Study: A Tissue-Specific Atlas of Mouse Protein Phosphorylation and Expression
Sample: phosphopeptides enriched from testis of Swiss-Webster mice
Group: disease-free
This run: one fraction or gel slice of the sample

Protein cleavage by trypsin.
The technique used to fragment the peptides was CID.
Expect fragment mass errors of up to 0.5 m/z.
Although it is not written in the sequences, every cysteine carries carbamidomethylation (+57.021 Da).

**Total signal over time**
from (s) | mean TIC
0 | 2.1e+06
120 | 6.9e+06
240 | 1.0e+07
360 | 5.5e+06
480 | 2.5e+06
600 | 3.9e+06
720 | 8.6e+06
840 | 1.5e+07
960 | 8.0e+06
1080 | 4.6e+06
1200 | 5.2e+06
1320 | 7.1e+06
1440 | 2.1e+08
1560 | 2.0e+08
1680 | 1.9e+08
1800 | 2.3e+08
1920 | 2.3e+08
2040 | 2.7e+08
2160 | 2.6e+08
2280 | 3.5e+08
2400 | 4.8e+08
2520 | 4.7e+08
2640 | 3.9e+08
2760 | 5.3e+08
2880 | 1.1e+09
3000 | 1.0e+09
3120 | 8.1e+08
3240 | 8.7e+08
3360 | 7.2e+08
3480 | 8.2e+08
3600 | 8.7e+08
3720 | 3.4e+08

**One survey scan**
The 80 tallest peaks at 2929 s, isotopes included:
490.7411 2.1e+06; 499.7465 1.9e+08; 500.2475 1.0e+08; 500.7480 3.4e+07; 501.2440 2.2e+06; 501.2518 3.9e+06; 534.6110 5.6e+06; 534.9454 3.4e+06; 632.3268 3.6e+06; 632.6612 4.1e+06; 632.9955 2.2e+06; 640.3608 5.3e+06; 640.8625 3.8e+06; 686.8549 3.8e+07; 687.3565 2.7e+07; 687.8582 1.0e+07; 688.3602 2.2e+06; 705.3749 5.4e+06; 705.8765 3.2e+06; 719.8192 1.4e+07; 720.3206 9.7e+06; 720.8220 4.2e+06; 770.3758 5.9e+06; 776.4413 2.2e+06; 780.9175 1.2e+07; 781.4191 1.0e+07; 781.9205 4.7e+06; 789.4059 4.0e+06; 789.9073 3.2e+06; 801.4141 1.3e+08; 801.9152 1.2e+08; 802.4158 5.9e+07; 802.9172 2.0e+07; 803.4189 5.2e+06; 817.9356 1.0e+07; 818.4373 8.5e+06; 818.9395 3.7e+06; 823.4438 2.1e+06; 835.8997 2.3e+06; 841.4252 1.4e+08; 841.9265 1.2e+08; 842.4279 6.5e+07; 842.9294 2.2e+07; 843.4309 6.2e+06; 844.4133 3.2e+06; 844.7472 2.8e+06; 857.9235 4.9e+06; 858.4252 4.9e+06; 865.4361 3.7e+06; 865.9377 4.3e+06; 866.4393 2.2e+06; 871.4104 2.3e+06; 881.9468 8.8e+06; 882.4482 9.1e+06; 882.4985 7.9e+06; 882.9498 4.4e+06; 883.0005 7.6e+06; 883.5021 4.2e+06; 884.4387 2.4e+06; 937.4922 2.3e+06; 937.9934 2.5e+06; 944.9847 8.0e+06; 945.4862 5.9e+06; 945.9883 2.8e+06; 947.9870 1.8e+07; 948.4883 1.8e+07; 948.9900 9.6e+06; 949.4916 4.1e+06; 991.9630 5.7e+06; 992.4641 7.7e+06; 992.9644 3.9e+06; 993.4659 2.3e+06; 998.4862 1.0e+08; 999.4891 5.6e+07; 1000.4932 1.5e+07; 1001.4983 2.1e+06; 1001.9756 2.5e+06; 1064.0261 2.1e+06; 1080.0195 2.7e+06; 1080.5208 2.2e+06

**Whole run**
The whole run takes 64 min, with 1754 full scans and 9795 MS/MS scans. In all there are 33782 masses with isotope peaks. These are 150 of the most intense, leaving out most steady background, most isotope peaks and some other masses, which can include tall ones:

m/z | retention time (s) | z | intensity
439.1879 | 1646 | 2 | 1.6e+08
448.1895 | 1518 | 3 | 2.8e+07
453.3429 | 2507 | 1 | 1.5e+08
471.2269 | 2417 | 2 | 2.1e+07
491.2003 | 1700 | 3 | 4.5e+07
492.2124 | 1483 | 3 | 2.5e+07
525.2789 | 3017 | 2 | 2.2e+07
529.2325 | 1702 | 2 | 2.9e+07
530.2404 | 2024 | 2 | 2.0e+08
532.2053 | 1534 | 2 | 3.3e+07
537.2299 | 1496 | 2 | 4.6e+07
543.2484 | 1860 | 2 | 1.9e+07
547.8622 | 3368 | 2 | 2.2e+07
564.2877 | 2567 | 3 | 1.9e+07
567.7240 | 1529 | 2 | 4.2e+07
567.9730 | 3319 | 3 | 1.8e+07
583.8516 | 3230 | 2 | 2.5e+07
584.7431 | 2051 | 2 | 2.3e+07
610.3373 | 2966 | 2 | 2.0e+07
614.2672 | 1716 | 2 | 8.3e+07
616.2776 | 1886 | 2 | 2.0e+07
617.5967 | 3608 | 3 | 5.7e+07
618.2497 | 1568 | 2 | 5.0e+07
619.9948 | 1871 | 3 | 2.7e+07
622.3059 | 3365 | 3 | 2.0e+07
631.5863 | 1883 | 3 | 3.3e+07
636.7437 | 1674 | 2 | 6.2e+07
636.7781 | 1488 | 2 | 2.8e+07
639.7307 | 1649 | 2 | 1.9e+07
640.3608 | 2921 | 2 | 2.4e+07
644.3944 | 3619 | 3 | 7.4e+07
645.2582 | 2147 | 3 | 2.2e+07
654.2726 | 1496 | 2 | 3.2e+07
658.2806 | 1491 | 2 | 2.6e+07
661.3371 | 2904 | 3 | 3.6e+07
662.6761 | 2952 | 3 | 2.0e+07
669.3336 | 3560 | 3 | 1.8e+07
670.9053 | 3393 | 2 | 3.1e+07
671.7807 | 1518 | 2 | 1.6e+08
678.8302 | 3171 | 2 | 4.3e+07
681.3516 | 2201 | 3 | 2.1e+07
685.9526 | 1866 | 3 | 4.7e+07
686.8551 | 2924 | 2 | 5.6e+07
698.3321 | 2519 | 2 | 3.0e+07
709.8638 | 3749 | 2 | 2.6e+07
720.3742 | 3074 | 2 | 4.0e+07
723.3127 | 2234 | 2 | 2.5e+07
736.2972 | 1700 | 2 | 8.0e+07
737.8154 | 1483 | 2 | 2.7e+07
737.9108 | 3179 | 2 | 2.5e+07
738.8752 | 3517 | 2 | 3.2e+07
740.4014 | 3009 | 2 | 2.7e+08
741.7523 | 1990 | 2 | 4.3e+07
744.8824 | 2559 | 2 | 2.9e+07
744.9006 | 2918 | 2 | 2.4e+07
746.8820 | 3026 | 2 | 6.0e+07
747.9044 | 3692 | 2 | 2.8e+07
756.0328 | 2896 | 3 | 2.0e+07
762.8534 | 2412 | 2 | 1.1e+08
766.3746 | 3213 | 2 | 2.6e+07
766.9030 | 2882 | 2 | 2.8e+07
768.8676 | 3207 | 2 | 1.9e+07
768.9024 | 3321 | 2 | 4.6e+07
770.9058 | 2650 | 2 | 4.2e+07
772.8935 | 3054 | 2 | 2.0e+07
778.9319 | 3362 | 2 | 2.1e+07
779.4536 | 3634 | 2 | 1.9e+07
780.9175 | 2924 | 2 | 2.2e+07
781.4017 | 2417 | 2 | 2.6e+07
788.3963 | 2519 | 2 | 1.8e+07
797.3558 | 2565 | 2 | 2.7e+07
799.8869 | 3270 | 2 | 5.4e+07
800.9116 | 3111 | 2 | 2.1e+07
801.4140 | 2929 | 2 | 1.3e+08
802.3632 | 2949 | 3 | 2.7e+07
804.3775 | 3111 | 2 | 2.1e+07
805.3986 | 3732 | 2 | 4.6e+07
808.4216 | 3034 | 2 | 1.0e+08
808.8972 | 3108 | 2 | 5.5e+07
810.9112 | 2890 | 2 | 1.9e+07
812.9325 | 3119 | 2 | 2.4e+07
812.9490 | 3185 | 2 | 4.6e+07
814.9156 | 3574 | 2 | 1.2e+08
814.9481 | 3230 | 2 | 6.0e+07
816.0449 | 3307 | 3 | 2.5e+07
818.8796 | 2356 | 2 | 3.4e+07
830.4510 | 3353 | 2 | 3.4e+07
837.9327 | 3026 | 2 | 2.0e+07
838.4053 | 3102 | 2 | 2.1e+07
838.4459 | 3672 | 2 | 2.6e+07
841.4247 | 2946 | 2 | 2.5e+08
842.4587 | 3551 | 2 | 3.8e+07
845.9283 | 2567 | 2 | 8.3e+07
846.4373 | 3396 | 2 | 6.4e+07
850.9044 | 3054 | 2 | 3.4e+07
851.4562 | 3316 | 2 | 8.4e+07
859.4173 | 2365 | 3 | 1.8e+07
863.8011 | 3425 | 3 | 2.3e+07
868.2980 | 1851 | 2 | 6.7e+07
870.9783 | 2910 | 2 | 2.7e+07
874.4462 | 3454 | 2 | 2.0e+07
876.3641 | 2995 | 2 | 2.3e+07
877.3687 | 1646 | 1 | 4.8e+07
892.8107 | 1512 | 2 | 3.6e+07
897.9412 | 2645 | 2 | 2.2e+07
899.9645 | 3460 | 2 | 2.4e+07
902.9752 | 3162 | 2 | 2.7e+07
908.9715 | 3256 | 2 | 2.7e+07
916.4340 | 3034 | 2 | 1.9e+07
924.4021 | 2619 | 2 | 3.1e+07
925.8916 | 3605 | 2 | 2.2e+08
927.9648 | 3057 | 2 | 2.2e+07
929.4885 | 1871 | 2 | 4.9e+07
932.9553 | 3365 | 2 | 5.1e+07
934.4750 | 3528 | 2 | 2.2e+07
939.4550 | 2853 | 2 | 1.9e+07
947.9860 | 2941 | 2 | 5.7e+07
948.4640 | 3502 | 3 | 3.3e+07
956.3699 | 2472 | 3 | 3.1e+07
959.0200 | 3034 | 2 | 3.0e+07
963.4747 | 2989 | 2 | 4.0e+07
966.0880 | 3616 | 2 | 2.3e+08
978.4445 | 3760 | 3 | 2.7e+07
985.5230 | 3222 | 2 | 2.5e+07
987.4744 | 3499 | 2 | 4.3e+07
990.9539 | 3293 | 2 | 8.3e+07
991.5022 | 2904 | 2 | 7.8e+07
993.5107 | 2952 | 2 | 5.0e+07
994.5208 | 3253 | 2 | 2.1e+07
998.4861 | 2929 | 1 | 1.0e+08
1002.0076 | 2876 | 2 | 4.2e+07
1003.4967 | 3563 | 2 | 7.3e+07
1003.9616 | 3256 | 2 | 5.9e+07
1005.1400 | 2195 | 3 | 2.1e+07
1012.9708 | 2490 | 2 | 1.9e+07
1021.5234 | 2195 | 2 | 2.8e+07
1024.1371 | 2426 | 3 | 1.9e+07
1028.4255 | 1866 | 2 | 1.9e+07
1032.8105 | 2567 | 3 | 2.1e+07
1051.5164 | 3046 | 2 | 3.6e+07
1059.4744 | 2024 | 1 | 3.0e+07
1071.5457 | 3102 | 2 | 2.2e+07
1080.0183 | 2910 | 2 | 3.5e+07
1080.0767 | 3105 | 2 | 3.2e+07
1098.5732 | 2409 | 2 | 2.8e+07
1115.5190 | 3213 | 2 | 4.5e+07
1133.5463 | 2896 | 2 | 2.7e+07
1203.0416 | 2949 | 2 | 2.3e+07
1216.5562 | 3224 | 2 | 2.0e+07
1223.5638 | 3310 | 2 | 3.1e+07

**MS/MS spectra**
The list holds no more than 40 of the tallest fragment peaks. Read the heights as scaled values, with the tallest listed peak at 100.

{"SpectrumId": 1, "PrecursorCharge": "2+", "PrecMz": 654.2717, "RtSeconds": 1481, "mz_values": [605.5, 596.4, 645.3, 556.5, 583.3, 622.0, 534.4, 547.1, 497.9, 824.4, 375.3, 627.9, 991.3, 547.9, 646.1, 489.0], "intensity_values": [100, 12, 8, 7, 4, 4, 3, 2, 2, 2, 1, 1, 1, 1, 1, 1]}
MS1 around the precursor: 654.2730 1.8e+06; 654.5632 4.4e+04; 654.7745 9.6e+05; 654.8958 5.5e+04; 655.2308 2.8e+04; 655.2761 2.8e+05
Matches:
1. SQTS(ph)PKGS(ph)LSR [65%]
2. SQTS(ph)PKGSLS(ph)R [15%]
3. anything else [20%]
Source protein: Serine/arginine repetitive matrix protein 2 (Srrm2, Q8BTI8), if the peptide is right
Assignments (first sequence): y3 (375.3); y9^2+ (547.1); prec-98^2+ (605.5); prec-18^2+ (645.3)

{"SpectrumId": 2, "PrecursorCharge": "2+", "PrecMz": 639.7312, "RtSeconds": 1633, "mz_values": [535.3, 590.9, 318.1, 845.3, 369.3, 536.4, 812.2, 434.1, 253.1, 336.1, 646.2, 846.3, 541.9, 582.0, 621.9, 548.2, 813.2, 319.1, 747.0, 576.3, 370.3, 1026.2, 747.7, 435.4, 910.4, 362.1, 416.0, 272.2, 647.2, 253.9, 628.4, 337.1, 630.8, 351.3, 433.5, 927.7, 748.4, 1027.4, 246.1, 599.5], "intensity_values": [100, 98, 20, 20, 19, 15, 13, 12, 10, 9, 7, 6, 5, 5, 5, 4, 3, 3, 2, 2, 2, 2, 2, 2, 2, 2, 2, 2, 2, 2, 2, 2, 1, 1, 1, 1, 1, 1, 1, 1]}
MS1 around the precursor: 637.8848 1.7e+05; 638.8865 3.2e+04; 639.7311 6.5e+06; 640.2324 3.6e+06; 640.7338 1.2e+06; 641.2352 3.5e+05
Matches:
1. HDT(ph)PDPS(ph)PPR [99%]
Source protein: BUD13 homolog (Bud13, Q8R149)
Assignments: b2 (253.1); y2 (272.2); b3-98 (336.1); y3 (369.3); y3 isotope (370.3); b3 (434.1); y5-98 (535.3); b5-98 (548.2); prec-98^2+ (590.9); b5 (646.2); b5 isotope (647.2); b7-98 (812.2); b7-98 isotope (813.2); y7 (845.3); y7 isotope (846.3)

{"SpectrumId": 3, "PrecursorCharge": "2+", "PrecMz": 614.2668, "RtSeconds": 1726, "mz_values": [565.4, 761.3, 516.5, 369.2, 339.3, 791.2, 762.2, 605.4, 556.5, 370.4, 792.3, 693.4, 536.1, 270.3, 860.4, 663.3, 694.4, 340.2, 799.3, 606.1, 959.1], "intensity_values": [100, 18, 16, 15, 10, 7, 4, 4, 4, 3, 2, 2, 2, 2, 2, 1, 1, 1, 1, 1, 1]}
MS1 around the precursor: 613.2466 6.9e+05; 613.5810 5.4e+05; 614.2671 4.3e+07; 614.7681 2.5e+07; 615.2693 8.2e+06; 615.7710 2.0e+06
Matches:
1. RLS(ph)PSAS(ph)PPR [90%]
2. RLS(ph)PS(ph)ASPPR [5%]
Source protein: Serine/arginine repetitive matrix protein 1 (Srrm1, Q52KI8)
Assignments (first sequence): b2 (270.3); b3-98 (339.3); y3 (369.2); y3 isotope (370.4); b4-18 (516.5); y4 (536.1); prec-98^2+ (565.4); prec-18^2+ (605.4); y7-98 (693.4); b7-98 (761.3); b7-98 isotope (762.2); y7 (791.2); y7 isotope (792.3); y8-98 (860.4)

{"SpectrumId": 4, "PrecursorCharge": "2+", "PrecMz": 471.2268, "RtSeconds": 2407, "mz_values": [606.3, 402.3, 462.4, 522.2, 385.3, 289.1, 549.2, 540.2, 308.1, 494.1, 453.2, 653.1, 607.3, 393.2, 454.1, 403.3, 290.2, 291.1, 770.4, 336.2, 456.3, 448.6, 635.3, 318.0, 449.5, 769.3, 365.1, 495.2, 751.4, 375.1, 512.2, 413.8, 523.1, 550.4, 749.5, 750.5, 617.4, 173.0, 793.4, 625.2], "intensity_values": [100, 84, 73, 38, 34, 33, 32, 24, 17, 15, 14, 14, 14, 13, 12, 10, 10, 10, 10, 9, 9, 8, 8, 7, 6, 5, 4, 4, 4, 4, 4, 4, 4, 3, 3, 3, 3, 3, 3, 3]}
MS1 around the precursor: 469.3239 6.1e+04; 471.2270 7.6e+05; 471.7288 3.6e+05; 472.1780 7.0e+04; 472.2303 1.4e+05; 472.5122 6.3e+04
Matches:
1. N(deam)GYGFINR [99%]
Source protein: Y box protein 2 (Ybx2, B2RUF0) (or a close relative)
Assignments: b2 (173.0); y2 (289.1); a3 (308.1); b3-18 (318.0); b3 (336.2); a4 (365.1); b4-18 (375.1); y6^2+ (385.3); b4 (393.2); y3 (402.3); y3 isotope (403.3); y7^2+ (413.8); prec-18^2+ (462.4); a5 (512.2); b5-18 (522.2); b5 (540.2); y4 (549.2); y4 isotope (550.4); y5 (606.3); y5 isotope (607.3); a6 (625.2); b6-18 (635.3); b6 (653.1); y6-18 (751.4); y6 (769.3)

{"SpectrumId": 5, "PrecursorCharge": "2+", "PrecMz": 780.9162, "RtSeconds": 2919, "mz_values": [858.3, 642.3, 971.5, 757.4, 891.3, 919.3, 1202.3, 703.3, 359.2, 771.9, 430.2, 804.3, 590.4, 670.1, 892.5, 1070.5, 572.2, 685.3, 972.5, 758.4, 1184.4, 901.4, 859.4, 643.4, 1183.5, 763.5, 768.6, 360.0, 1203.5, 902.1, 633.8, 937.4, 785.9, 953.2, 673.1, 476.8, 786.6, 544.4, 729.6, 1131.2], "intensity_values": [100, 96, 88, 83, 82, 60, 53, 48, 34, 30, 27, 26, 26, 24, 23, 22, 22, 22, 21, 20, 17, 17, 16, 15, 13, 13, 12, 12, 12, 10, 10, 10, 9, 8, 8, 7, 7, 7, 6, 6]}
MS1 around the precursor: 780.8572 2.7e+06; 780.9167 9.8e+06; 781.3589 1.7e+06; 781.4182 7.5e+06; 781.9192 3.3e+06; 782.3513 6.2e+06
Matches:
1. LYTLVLTDPDAPSR [99%]
Source protein: Phosphatidylethanolamine-binding protein 1 (Pebp1, P70296)
Assignments: y3 (359.2); y4 (430.2); b5-18 (572.2); b5 (590.4); y6 (642.3); y6 isotope (643.4); b6-18 (685.3); b6 (703.3); y7 (757.4); y7 isotope (758.4); prec-18^2+ (771.9); b7-18 (786.6); b7 (804.3); y8 (858.3); y8 isotope (859.4); b8-18 (901.4); b8 (919.3); y9 (971.5); y9 isotope (972.5); y10 (1070.5); y11 (1183.5); b11-18 (1184.4); b11 (1202.3); b11 isotope (1203.5)

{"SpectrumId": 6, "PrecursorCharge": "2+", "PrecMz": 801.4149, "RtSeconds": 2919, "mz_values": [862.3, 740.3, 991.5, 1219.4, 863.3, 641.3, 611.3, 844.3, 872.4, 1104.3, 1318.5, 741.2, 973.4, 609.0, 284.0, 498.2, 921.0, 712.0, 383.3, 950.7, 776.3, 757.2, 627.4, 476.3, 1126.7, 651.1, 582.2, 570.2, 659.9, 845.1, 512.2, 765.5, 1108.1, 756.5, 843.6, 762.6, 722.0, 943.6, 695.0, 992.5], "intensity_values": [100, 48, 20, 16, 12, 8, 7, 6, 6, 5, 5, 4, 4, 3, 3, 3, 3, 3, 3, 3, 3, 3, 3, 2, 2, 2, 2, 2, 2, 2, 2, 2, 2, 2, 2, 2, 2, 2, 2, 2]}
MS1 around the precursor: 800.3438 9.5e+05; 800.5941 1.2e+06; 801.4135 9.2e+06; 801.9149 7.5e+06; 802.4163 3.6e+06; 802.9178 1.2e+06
Matches:
1. AVLVDLEPGTMDSVR [99%]
Source protein: Tubulin beta-4B chain (Tubb4b, P68372) (or a close relative)
Assignments: b3 (284.0); y4 (476.3); b5 (498.2); b6 (611.3); b7 (740.3); b7 isotope (741.2); y8-18 (844.3); y8 (862.3); y8 isotope (863.3); y9-18 (973.4); y9 (991.5); y9 isotope (992.5); y10 (1104.3); b11 (1126.7); y11 (1219.4); y12 (1318.5)

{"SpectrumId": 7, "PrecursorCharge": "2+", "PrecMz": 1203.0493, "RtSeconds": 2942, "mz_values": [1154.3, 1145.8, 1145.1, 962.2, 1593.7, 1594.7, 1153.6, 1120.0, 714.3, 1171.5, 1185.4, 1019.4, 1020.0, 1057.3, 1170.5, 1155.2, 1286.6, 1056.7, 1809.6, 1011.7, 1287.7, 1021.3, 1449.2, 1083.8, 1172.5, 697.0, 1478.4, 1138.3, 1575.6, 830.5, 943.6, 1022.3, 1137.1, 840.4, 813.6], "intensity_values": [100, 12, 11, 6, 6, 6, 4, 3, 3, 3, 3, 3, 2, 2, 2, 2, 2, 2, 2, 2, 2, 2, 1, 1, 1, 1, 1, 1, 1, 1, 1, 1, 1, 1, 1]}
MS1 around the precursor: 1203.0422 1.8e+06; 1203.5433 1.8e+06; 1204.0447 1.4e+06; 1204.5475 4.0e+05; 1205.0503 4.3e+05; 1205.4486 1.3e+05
Matches:
1. S(ph)AEDLTDGSYDDILNAEQLKK [98%]
Source protein: Armadillo repeat-containing protein 10 (Armc10, Q9D0L7)
Assignments: b7-98 (714.3); y17^2+ (962.2); y18^2+ (1019.4); b10-98 (1021.3); b10-98 isotope (1022.3); y20^2+ (1120.0); y10-18 (1153.6); prec-98^2+ (1154.3); y10 (1171.5); y10 isotope (1172.5); y14 (1593.7); y14 isotope (1594.7)

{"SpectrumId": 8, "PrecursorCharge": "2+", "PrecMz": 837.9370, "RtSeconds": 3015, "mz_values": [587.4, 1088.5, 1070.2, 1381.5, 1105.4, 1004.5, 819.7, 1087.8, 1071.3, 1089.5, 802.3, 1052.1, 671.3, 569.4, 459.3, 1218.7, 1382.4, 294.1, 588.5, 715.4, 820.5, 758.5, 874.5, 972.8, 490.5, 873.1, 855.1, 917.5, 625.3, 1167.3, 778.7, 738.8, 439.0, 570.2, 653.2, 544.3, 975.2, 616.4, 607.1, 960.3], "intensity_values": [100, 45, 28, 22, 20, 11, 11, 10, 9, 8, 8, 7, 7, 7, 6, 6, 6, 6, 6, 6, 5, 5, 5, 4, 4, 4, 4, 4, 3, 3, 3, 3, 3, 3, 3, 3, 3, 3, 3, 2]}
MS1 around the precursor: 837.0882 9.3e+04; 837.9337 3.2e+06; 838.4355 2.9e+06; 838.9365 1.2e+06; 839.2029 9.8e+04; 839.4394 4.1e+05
Matches:
1. LDLDLTSDSQPPVFK [99%]
Source protein: Transcription intermediary factor 1-beta (Trim28, Q62318)
Assignments: y2 (294.1); b4-18 (439.0); y8^2+ (459.3); y4 (490.5); y5-18 (569.4); y5 (587.4); y5 isotope (588.5); b6-18 (653.2); b6 (671.3); y6 (715.4); b7 (758.5); y7 (802.3); y8 (917.5); b9 (960.3); y9 (1004.5); b10-18 (1070.2); b10-18 isotope (1071.3); b10 (1088.5); b10 isotope (1089.5); y10 (1105.4); y11 (1218.7); b13 (1381.5); b13 isotope (1382.4)

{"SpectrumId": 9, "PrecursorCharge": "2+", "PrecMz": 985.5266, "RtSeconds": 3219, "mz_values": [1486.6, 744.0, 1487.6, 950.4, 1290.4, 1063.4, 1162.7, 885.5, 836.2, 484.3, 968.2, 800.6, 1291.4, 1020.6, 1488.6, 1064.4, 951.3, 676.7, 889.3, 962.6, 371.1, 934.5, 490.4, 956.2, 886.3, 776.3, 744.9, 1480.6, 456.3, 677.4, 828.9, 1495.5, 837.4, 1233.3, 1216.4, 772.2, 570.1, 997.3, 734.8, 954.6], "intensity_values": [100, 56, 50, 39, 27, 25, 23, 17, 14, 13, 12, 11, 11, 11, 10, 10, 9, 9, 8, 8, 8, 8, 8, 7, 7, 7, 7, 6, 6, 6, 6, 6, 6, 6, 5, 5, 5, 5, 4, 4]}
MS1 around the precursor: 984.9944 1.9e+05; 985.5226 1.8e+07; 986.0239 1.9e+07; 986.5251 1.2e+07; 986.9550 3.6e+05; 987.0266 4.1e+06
Matches:
1. ISLGLPVGAVINCADNTGAK [99%]
Source protein: Large ribosomal subunit protein uL14 (Rpl23, P62830)
Assignments: b4 (371.1); a5 (456.3); b5 (484.3); y5 (490.4); y15-18^2+ (734.8); y15^2+ (744.0); y16^2+ (800.6); y17^2+ (828.9); y8 (836.2); y8 isotope (837.4); y18^2+ (885.5); b10-18 (889.3); y9 (950.4); y9 isotope (951.3); b11 (1020.6); y10 (1063.4); y10 isotope (1064.4); y11 (1162.7); y12-17 (1216.4); y13 (1290.4); y13 isotope (1291.4); b15 (1480.6); y15 (1486.6); y15 isotope (1487.6)

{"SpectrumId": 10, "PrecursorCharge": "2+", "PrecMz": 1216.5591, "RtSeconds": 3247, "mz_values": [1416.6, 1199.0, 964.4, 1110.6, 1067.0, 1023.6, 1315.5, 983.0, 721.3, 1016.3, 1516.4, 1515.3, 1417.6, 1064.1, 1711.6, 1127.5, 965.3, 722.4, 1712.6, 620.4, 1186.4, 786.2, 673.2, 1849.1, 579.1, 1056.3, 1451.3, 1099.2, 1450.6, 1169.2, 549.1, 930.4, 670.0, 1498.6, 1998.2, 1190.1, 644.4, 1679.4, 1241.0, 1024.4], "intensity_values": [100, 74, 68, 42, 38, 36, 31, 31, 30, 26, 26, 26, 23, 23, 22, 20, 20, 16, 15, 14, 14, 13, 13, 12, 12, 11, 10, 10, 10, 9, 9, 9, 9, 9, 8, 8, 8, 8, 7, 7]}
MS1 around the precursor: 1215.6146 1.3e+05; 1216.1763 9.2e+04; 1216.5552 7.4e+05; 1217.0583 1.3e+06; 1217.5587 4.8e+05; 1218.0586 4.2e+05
Matches:
1. LVSSPCCIVTSTYGWTANMER [99%]
Source protein: Heat shock protein HSP 90-beta (Hsp90ab1, P11499)
Assignments: y4 (549.1); b6 (644.4); y6 (721.3); y6 isotope (722.4); b7-18 (786.2); y8 (964.4); y8 isotope (965.3); b9 (1016.3); y17^2+ (1023.6); y18^2+ (1067.0); y19^2+ (1110.6); y9 (1127.5); b11-18 (1186.4); y11 (1315.5); y12 (1416.6); y12 isotope (1417.6); b13-18 (1450.6); y13-17 (1498.6); b15 (1711.6); b15 isotope (1712.6)

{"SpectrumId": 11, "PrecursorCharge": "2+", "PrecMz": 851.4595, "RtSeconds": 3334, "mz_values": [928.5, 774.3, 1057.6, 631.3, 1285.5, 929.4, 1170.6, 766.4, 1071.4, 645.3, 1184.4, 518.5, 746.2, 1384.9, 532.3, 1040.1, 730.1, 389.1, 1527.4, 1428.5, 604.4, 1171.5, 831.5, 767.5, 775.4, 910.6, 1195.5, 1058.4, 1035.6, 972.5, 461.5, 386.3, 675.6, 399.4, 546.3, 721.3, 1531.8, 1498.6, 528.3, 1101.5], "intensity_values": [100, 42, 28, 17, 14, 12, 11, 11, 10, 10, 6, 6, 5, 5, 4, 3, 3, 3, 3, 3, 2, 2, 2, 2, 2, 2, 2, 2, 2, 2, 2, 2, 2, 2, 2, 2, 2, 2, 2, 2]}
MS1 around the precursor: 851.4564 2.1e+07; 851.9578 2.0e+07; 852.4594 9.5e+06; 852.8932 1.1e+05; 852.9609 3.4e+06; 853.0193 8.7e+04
Matches:
1. AVFVDLEPTVIDEVR [99%]
Source protein: Tubulin alpha-1A chain (Tuba1a, P68369) (or a close relative)
Assignments: a4 (389.1); b5 (532.3); y5 (631.3); b6 (645.3); a7 (746.2); y13^2+ (766.4); b7 (774.3); b7 isotope (775.4); y7 (831.5); y8-18 (910.6); y8 (928.5); y8 isotope (929.4); b9 (972.5); y9 (1057.6); y9 isotope (1058.4); b10 (1071.4); y10 (1170.6); y10 isotope (1171.5); b11 (1184.4); y11 (1285.5); y12 (1384.9); b13 (1428.5)

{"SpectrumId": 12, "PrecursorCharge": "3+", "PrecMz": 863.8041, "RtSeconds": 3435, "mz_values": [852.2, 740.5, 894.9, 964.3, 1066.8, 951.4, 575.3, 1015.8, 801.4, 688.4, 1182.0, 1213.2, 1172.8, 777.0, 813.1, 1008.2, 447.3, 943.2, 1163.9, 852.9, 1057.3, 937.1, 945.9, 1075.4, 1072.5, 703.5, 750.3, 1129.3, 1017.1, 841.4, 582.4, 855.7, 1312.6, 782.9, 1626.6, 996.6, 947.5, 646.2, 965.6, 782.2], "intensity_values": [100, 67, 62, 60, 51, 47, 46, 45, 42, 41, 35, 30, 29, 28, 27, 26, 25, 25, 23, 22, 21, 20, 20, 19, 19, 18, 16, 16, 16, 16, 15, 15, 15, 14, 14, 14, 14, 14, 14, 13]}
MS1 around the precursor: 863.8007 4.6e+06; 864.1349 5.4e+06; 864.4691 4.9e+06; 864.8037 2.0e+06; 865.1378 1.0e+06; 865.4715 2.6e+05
Matches:
1. IITITGTQDQIQNAQYLLQNSVK [99%]
Source protein: Heterogeneous nuclear ribonucleoprotein K (Hnrnpk, P61979)
Assignments: y4 (447.3); y5 (575.3); y10^2+ or b6-17 (582.4); y6 (688.4); y12^2+ (703.5); b14-18^2+ (740.5); y7 (801.4); b16^2+ (894.9); y16^2+ (945.9); y8-17 (947.5); b17^2+ (951.4); y8 (964.3); b18^2+ (1008.2); b19^2+ (1072.5); y19^2+ (1075.4); b20^2+ (1129.3); b21-18^2+ or y10 (1163.9); b21^2+ (1172.8); y21^2+ (1182.0); b22-18^2+ (1213.2); b12 (1312.6)

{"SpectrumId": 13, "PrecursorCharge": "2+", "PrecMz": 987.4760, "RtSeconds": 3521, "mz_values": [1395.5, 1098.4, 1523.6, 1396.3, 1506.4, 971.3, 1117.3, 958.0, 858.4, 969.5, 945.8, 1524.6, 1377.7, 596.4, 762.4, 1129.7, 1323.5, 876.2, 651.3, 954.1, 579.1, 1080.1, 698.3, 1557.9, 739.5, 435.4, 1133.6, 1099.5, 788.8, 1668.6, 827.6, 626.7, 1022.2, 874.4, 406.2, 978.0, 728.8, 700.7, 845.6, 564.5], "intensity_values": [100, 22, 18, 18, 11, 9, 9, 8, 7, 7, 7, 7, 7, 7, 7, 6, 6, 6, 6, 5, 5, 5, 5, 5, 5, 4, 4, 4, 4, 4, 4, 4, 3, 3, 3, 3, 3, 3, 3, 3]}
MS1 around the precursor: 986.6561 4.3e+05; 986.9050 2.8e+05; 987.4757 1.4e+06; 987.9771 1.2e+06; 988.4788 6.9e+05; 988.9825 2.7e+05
Matches:
1. GFFVQPTVFSNVTDEMR [90%]
Source protein: Aldehyde dehydrogenase 1A1 (Aldh1a1, P24549) (or a close relative)
Assignments: b5 (579.1); y12^2+ (698.3); y13^2+ (762.4); b8-18 (858.4); y9 (1098.4); y9 isotope (1099.5); b12 (1323.5); y12 (1395.5); y12 isotope (1396.3); y13-17 (1506.4); y13 (1523.6); y13 isotope (1524.6); b15 (1668.6)

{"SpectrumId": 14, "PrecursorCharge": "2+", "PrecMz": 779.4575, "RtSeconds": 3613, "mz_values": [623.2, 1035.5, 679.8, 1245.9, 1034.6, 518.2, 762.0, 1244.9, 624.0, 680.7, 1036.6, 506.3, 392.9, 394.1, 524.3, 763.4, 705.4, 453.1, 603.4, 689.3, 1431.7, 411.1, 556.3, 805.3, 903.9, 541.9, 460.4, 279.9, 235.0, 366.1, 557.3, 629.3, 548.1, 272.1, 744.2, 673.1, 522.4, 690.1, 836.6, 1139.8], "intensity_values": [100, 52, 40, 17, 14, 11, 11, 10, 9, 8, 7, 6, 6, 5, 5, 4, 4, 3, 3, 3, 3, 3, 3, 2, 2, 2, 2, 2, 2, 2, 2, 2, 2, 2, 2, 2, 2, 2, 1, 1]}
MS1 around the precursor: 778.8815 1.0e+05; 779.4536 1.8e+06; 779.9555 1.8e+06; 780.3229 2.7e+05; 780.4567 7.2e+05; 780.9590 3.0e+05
Matches:
1. ISLPLPTFSSLNLR [90%]
Source protein: Vimentin (Vim, P20152)
Assignments: b4 (411.1); y8-18^2+ (460.4); b5-18 (506.3); y9^2+ (518.2); b5 (524.3); b6-18 (603.4); y11^2+ (623.2); y12^2+ (679.8); y6 (689.3); y6 isotope (690.1); b7-17 (705.4); y9 (1034.6)

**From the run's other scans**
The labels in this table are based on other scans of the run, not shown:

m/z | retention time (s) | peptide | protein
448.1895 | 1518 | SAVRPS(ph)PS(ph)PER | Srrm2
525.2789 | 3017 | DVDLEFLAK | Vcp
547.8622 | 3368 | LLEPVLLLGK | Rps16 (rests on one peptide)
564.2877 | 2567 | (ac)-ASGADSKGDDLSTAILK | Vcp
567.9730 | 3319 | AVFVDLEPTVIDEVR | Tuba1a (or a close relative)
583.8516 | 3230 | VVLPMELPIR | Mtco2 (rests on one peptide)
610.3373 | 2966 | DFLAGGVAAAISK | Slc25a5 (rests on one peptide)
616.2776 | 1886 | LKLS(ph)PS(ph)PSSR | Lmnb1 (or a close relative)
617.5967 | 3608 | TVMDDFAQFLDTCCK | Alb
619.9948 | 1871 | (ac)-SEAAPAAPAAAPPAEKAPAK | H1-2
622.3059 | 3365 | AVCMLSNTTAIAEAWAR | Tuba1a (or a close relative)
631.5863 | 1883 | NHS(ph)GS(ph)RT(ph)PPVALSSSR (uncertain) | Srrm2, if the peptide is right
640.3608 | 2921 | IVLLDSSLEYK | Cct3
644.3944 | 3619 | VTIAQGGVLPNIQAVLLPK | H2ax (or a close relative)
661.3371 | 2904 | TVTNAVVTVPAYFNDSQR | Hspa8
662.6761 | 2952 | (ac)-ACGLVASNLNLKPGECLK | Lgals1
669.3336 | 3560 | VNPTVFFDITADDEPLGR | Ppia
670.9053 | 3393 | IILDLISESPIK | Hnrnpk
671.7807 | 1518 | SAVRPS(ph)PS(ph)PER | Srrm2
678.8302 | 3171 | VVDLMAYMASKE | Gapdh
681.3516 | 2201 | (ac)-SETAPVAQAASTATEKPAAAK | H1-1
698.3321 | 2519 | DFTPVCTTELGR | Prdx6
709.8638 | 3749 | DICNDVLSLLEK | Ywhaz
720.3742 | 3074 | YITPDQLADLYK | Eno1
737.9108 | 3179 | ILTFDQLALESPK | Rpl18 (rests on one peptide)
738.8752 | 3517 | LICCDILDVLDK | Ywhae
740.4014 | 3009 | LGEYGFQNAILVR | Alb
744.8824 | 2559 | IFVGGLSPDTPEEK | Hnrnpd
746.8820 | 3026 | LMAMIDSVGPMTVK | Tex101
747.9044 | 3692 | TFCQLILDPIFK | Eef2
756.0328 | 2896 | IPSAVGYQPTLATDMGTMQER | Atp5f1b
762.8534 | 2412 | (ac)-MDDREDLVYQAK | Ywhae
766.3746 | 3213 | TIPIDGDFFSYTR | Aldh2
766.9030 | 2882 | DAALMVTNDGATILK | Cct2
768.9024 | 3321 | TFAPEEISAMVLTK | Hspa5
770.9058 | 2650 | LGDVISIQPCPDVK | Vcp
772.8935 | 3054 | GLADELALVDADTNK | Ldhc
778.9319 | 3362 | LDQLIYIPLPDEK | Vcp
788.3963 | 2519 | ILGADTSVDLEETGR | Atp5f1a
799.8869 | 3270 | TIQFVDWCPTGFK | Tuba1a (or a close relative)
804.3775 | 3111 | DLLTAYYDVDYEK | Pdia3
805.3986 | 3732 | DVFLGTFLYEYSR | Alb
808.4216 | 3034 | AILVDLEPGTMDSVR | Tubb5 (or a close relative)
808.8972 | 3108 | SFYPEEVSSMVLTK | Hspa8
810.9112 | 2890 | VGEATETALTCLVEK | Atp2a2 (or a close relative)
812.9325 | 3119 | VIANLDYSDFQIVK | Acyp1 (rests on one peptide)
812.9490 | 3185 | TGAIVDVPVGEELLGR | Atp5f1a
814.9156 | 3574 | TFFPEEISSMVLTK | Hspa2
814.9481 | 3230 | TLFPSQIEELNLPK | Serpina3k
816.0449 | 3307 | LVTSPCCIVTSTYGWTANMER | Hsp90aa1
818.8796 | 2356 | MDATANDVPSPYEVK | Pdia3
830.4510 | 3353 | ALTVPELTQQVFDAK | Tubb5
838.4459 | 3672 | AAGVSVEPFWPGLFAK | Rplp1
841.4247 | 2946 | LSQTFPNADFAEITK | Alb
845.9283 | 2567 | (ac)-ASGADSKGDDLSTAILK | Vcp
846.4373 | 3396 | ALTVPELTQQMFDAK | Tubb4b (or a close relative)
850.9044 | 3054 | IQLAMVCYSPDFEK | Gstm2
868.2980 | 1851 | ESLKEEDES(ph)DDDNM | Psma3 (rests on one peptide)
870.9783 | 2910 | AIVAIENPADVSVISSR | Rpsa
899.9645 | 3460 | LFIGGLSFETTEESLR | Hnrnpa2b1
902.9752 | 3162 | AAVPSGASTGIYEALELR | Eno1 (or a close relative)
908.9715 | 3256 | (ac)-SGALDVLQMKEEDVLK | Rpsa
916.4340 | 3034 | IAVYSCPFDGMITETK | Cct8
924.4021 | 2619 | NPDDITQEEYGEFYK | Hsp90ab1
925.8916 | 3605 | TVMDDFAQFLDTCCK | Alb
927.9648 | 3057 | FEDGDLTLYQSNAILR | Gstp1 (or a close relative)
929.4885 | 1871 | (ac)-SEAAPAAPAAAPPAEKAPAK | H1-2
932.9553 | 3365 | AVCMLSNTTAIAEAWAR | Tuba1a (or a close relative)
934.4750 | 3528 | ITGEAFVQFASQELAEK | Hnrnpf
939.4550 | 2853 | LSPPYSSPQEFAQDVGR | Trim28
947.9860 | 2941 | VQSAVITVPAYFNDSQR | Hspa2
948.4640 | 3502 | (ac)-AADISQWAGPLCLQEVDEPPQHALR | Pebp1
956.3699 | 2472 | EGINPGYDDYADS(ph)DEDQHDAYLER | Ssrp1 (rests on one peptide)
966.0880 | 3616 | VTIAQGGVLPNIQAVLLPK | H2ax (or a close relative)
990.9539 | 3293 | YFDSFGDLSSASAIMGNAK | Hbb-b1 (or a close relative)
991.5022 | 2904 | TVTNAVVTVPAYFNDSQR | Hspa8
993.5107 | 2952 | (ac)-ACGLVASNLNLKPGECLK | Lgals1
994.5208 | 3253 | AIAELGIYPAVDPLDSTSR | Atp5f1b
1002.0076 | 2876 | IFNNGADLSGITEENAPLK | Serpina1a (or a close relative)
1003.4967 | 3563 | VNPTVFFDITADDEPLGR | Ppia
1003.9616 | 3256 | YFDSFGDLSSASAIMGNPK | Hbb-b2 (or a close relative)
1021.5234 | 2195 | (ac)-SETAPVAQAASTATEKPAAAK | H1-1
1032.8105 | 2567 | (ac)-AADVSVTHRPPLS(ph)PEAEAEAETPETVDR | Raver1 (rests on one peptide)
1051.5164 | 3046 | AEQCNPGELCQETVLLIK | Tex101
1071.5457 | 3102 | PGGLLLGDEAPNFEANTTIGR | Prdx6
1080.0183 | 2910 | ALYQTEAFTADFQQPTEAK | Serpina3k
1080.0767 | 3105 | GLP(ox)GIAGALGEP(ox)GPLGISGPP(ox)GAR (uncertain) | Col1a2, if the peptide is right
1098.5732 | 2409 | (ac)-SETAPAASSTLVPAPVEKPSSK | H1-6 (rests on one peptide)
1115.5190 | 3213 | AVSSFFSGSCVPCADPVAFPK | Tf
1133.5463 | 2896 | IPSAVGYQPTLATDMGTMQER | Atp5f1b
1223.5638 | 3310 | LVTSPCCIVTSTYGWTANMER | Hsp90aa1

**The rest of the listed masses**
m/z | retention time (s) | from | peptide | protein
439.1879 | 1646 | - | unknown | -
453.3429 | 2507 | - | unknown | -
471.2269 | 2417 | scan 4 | N(deam)GYGFINR | Ybx2 (or a close relative)
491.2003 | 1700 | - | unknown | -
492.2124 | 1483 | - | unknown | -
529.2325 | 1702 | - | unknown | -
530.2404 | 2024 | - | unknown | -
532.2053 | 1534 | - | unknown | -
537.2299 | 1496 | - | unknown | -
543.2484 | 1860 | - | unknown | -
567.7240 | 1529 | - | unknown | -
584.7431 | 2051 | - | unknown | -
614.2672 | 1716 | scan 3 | RLS(ph)PSAS(ph)PPR (site uncertain) | Srrm1
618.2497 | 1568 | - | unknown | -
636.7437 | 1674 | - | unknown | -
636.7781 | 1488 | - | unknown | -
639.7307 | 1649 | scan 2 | HDT(ph)PDPS(ph)PPR | Bud13
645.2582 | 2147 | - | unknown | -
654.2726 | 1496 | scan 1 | SQTS(ph)PKGS(ph)LSR (uncertain) | Srrm2, if the peptide is right
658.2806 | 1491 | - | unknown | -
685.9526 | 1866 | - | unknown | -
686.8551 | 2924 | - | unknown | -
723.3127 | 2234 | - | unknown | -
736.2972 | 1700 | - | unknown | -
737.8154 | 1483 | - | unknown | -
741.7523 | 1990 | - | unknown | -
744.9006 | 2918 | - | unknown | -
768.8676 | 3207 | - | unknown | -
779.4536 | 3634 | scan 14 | ISLPLPTFSSLNLR | Vim
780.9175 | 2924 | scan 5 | LYTLVLTDPDAPSR | Pebp1
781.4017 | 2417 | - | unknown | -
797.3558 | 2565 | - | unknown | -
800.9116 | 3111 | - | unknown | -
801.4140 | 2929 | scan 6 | AVLVDLEPGTMDSVR | Tubb4b (or a close relative)
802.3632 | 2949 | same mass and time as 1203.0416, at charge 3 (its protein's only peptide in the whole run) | S(ph)AEDLTDGSYDDILNAEQLKK | Armc10 (rests on one peptide)
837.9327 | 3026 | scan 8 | LDLDLTSDSQPPVFK | Trim28
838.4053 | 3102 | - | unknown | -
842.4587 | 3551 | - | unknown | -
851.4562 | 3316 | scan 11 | AVFVDLEPTVIDEVR | Tuba1a (or a close relative)
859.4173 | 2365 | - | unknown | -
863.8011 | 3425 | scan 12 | IITITGTQDQIQNAQYLLQNSVK | Hnrnpk
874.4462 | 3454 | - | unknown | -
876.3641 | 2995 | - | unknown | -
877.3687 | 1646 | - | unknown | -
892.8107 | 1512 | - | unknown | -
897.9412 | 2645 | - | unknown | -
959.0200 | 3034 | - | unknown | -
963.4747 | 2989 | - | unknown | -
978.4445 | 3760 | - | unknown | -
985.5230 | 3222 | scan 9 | ISLGLPVGAVINCADNTGAK | Rpl23
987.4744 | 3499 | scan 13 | GFFVQPTVFSNVTDEMR | Aldh1a1 (or a close relative)
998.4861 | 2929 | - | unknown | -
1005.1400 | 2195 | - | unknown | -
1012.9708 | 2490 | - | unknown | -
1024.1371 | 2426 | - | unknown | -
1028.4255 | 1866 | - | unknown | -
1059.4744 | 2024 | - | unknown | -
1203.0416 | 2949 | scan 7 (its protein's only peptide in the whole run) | S(ph)AEDLTDGSYDDILNAEQLKK | Armc10 (rests on one peptide)
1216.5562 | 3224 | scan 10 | LVSSPCCIVTSTYGWTANMER | Hsp90ab1

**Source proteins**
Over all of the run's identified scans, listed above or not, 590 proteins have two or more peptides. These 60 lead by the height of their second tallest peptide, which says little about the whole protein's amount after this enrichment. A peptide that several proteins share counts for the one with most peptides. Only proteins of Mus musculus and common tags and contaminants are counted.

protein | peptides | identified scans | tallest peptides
Albumin (Alb, P07724) | 15 | 49 | 2.7e+08 2.5e+08 2.2e+08
Tubulin alpha-1A chain (Tuba1a, P68369) (or a close relative) | 10 | 37 | 2.1e+08 8.4e+07 8.2e+07
Tubulin beta-4B chain (Tubb4b, P68372) (or a close relative) | 3 | 10 | 1.3e+08 6.4e+07 1.1e+06
Heat shock-related 70 kDa protein 2 (Hspa2, P17156) | 7 | 12 | 1.2e+08 5.7e+07 3.0e+07
Heat shock cognate 71 kDa protein (Hspa8, P63017) | 5 | 14 | 7.8e+07 5.5e+07 2.3e+06
Endoplasmic reticulum chaperone BiP (Hspa5, P20029) | 6 | 14 | 4.6e+07 4.4e+07 3.2e+07
Transitional endoplasmic reticulum ATPase (Vcp, Q01853) | 12 | 18 | 8.3e+07 4.2e+07 2.2e+07
Testis-expressed protein 101 (Tex101, Q9JMI7) | 3 | 9 | 6.0e+07 3.6e+07 5.9e+05
Serine protease inhibitor A3K (Serpina3k, P07759) | 8 | 28 | 6.0e+07 3.5e+07 1.6e+07
Tubulin beta-5 chain (Tubb5, P99024) | 5 | 14 | 1.0e+08 3.4e+07 1.3e+07
Phosphatidylethanolamine-binding protein 1 (Pebp1, P70296) | 8 | 12 | 5.9e+07 3.3e+07 2.2e+07
Serine/arginine repetitive matrix protein 2 (Srrm2, Q8BTI8) | 17 | 33 | 3.3e+07 3.2e+07 2.8e+07
14-3-3 protein epsilon (Ywhae, P62259) | 4 | 7 | 1.1e+08 3.2e+07 1.1e+07
Alpha-enolase (Eno1, P17182) | 6 | 11 | 4.0e+07 2.7e+07 9.4e+06
Small ribosomal subunit protein uS2 (Rpsa, P14206) | 2 | 4 | 2.7e+07 2.7e+07
Heterogeneous nuclear ribonucleoprotein K (Hnrnpk, P61979) | 3 | 6 | 3.1e+07 2.3e+07 0
Peroxiredoxin-6 (Prdx6, O08709) | 4 | 5 | 3.0e+07 2.2e+07 1.0e+06
Protein disulfide-isomerase A3 (Pdia3, P27773) | 5 | 8 | 3.4e+07 2.1e+07 2.1e+06
ATP synthase F(1) complex catalytic subunit beta, mitochondrial (Atp5f1b, P56480) | 8 | 16 | 2.1e+07 2.0e+07 1.3e+07
Heat shock protein HSP 90-beta (Hsp90ab1, P11499) | 4 | 7 | 3.1e+07 2.0e+07 3.8e+06
Transcription intermediary factor 1-beta (Trim28, Q62318) | 4 | 9 | 2.0e+07 1.9e+07 3.7e+06
Actin, cytoplasmic 2 (Actg1, P63260) (or a close relative) | 4 | 14 | 2.0e+08 1.8e+07 3.0e+06
ATP synthase F(1) complex subunit alpha, mitochondrial (Atp5f1a, Q03265) | 4 | 8 | 4.6e+07 1.8e+07 8.1e+06
Aldehyde dehydrogenase, mitochondrial (Aldh2, P47738) | 8 | 14 | 2.6e+07 1.6e+07 1.6e+07
Endoplasmin (Hsp90b1, P08113) | 7 | 23 | 1.8e+07 1.5e+07 1.3e+07
Vimentin (Vim, P20152) | 5 | 8 | 1.9e+07 1.5e+07 4.1e+06
Collagen alpha-1(I) chain (Col1a1, P11087) | 4 | 8 | 1.9e+07 1.5e+07 2.9e+04
Hemoglobin subunit beta-1 (Hbb-b1, P02088) | 3 | 13 | 8.3e+07 1.3e+07 3.6e+06
Serine/arginine repetitive matrix protein 1 (Srrm1, Q52KI8) | 9 | 21 | 8.3e+07 1.2e+07 2.8e+06
Heat shock protein HSP 90-alpha (Hsp90aa1, P07901) | 5 | 12 | 3.1e+07 1.2e+07 5.9e+06
60 kDa heat shock protein, mitochondrial (Hspd1, P63038) | 3 | 10 | 2.8e+07 1.2e+07 7.6e+05
Heterogeneous nuclear ribonucleoprotein F (Hnrnpf, Q9Z2X1) | 2 | 6 | 2.2e+07 1.2e+07
NADP-dependent malic enzyme (Me1, P06801) | 4 | 9 | 1.7e+07 1.1e+07 9.5e+06
Heat shock 70 kDa protein 4L (Hspa4l, P48722) | 7 | 8 | 1.9e+07 1.1e+07 4.8e+06
Sarcoplasmic/endoplasmic reticulum calcium ATPase 2 (Atp2a2, O55143) | 5 | 7 | 1.9e+07 1.1e+07 2.8e+06
Peptidyl-prolyl cis-trans isomerase A (Ppia, P17742) | 3 | 6 | 7.3e+07 1.1e+07 5.1e+06
T-complex protein 1 subunit gamma (Cct3, P80318) | 5 | 5 | 2.4e+07 1.1e+07 5.1e+06
T-complex protein 1 subunit zeta (Cct6a, P80317) | 3 | 4 | 1.4e+07 1.1e+07 2.2e+06
Rho GDP-dissociation inhibitor 1 (Arhgdia, Q99PT1) | 3 | 4 | 1.7e+07 1.1e+07 3.4e+06
Serotransferrin (Tf, Q921I1) | 5 | 11 | 4.5e+07 1.0e+07 6.7e+06
14-3-3 protein zeta/delta (Ywhaz, P63101) | 4 | 6 | 2.6e+07 9.9e+06 2.1e+06
Y box protein 2 (Ybx2, B2RUF0) | 5 | 11 | 2.1e+07 9.7e+06 5.0e+06
Transketolase (Tkt, P40142) | 5 | 7 | 1.3e+07 9.7e+06 2.2e+06
Malate dehydrogenase, mitochondrial (Mdh2, P08249) | 3 | 7 | 1.7e+07 9.6e+06 6.8e+06
Polyadenylate-binding protein 1 (Pabpc1, P29341) | 2 | 4 | 1.2e+07 9.4e+06
Nuclear autoantigenic sperm protein (Nasp, Q99MD9) | 5 | 10 | 1.0e+07 8.8e+06 3.3e+06
Transformer-2 protein homolog beta (Tra2b, P62996) | 4 | 6 | 6.2e+07 8.2e+06 2.5e+06
Hypoxia up-regulated protein 1 (Hyou1, Q9JKR6) | 5 | 6 | 1.4e+07 8.1e+06 2.8e+06
Glutathione S-transferase Mu 2 (Gstm2, P15626) | 2 | 2 | 3.4e+07 8.1e+06
Nucleolin (Ncl, P09405) | 3 | 4 | 1.1e+07 7.7e+06 4.2e+05
Glutathione S-transferase P 1 (Gstp1, P19157) | 2 | 3 | 2.2e+07 7.7e+06
Pyruvate kinase PKM (Pkm, P52480) | 6 | 9 | 1.6e+07 7.6e+06 4.8e+06
ATP-dependent RNA helicase A (Dhx9, O70133) | 6 | 8 | 8.8e+06 7.6e+06 3.0e+06
Profilin-1 (Pfn1, P62962) | 2 | 8 | 1.5e+07 7.6e+06
Elongation factor 2 (Eef2, P58252) | 4 | 6 | 2.8e+07 7.6e+06 1.7e+06
Large ribosomal subunit protein P1 (Rplp1, P47955) | 2 | 2 | 2.6e+07 7.5e+06
Trifunctional enzyme subunit alpha, mitochondrial (Hadha, Q8BMS1) | 4 | 6 | 8.8e+06 7.4e+06 3.4e+06
Importin subunit alpha-1 (Kpna2, P52293) | 2 | 5 | 8.3e+06 7.3e+06
Dihydrolipoyllysine-residue acetyltransferase component of pyruvate dehydrogenase complex, mitochondrial (Dlat, Q8BMF4) | 3 | 7 | 1.1e+07 7.2e+06 6.5e+06
Electron transfer flavoprotein subunit alpha, mitochondrial (Etfa, Q99LC5) | 3 | 5 | 8.7e+06 7.0e+06 4.0e+06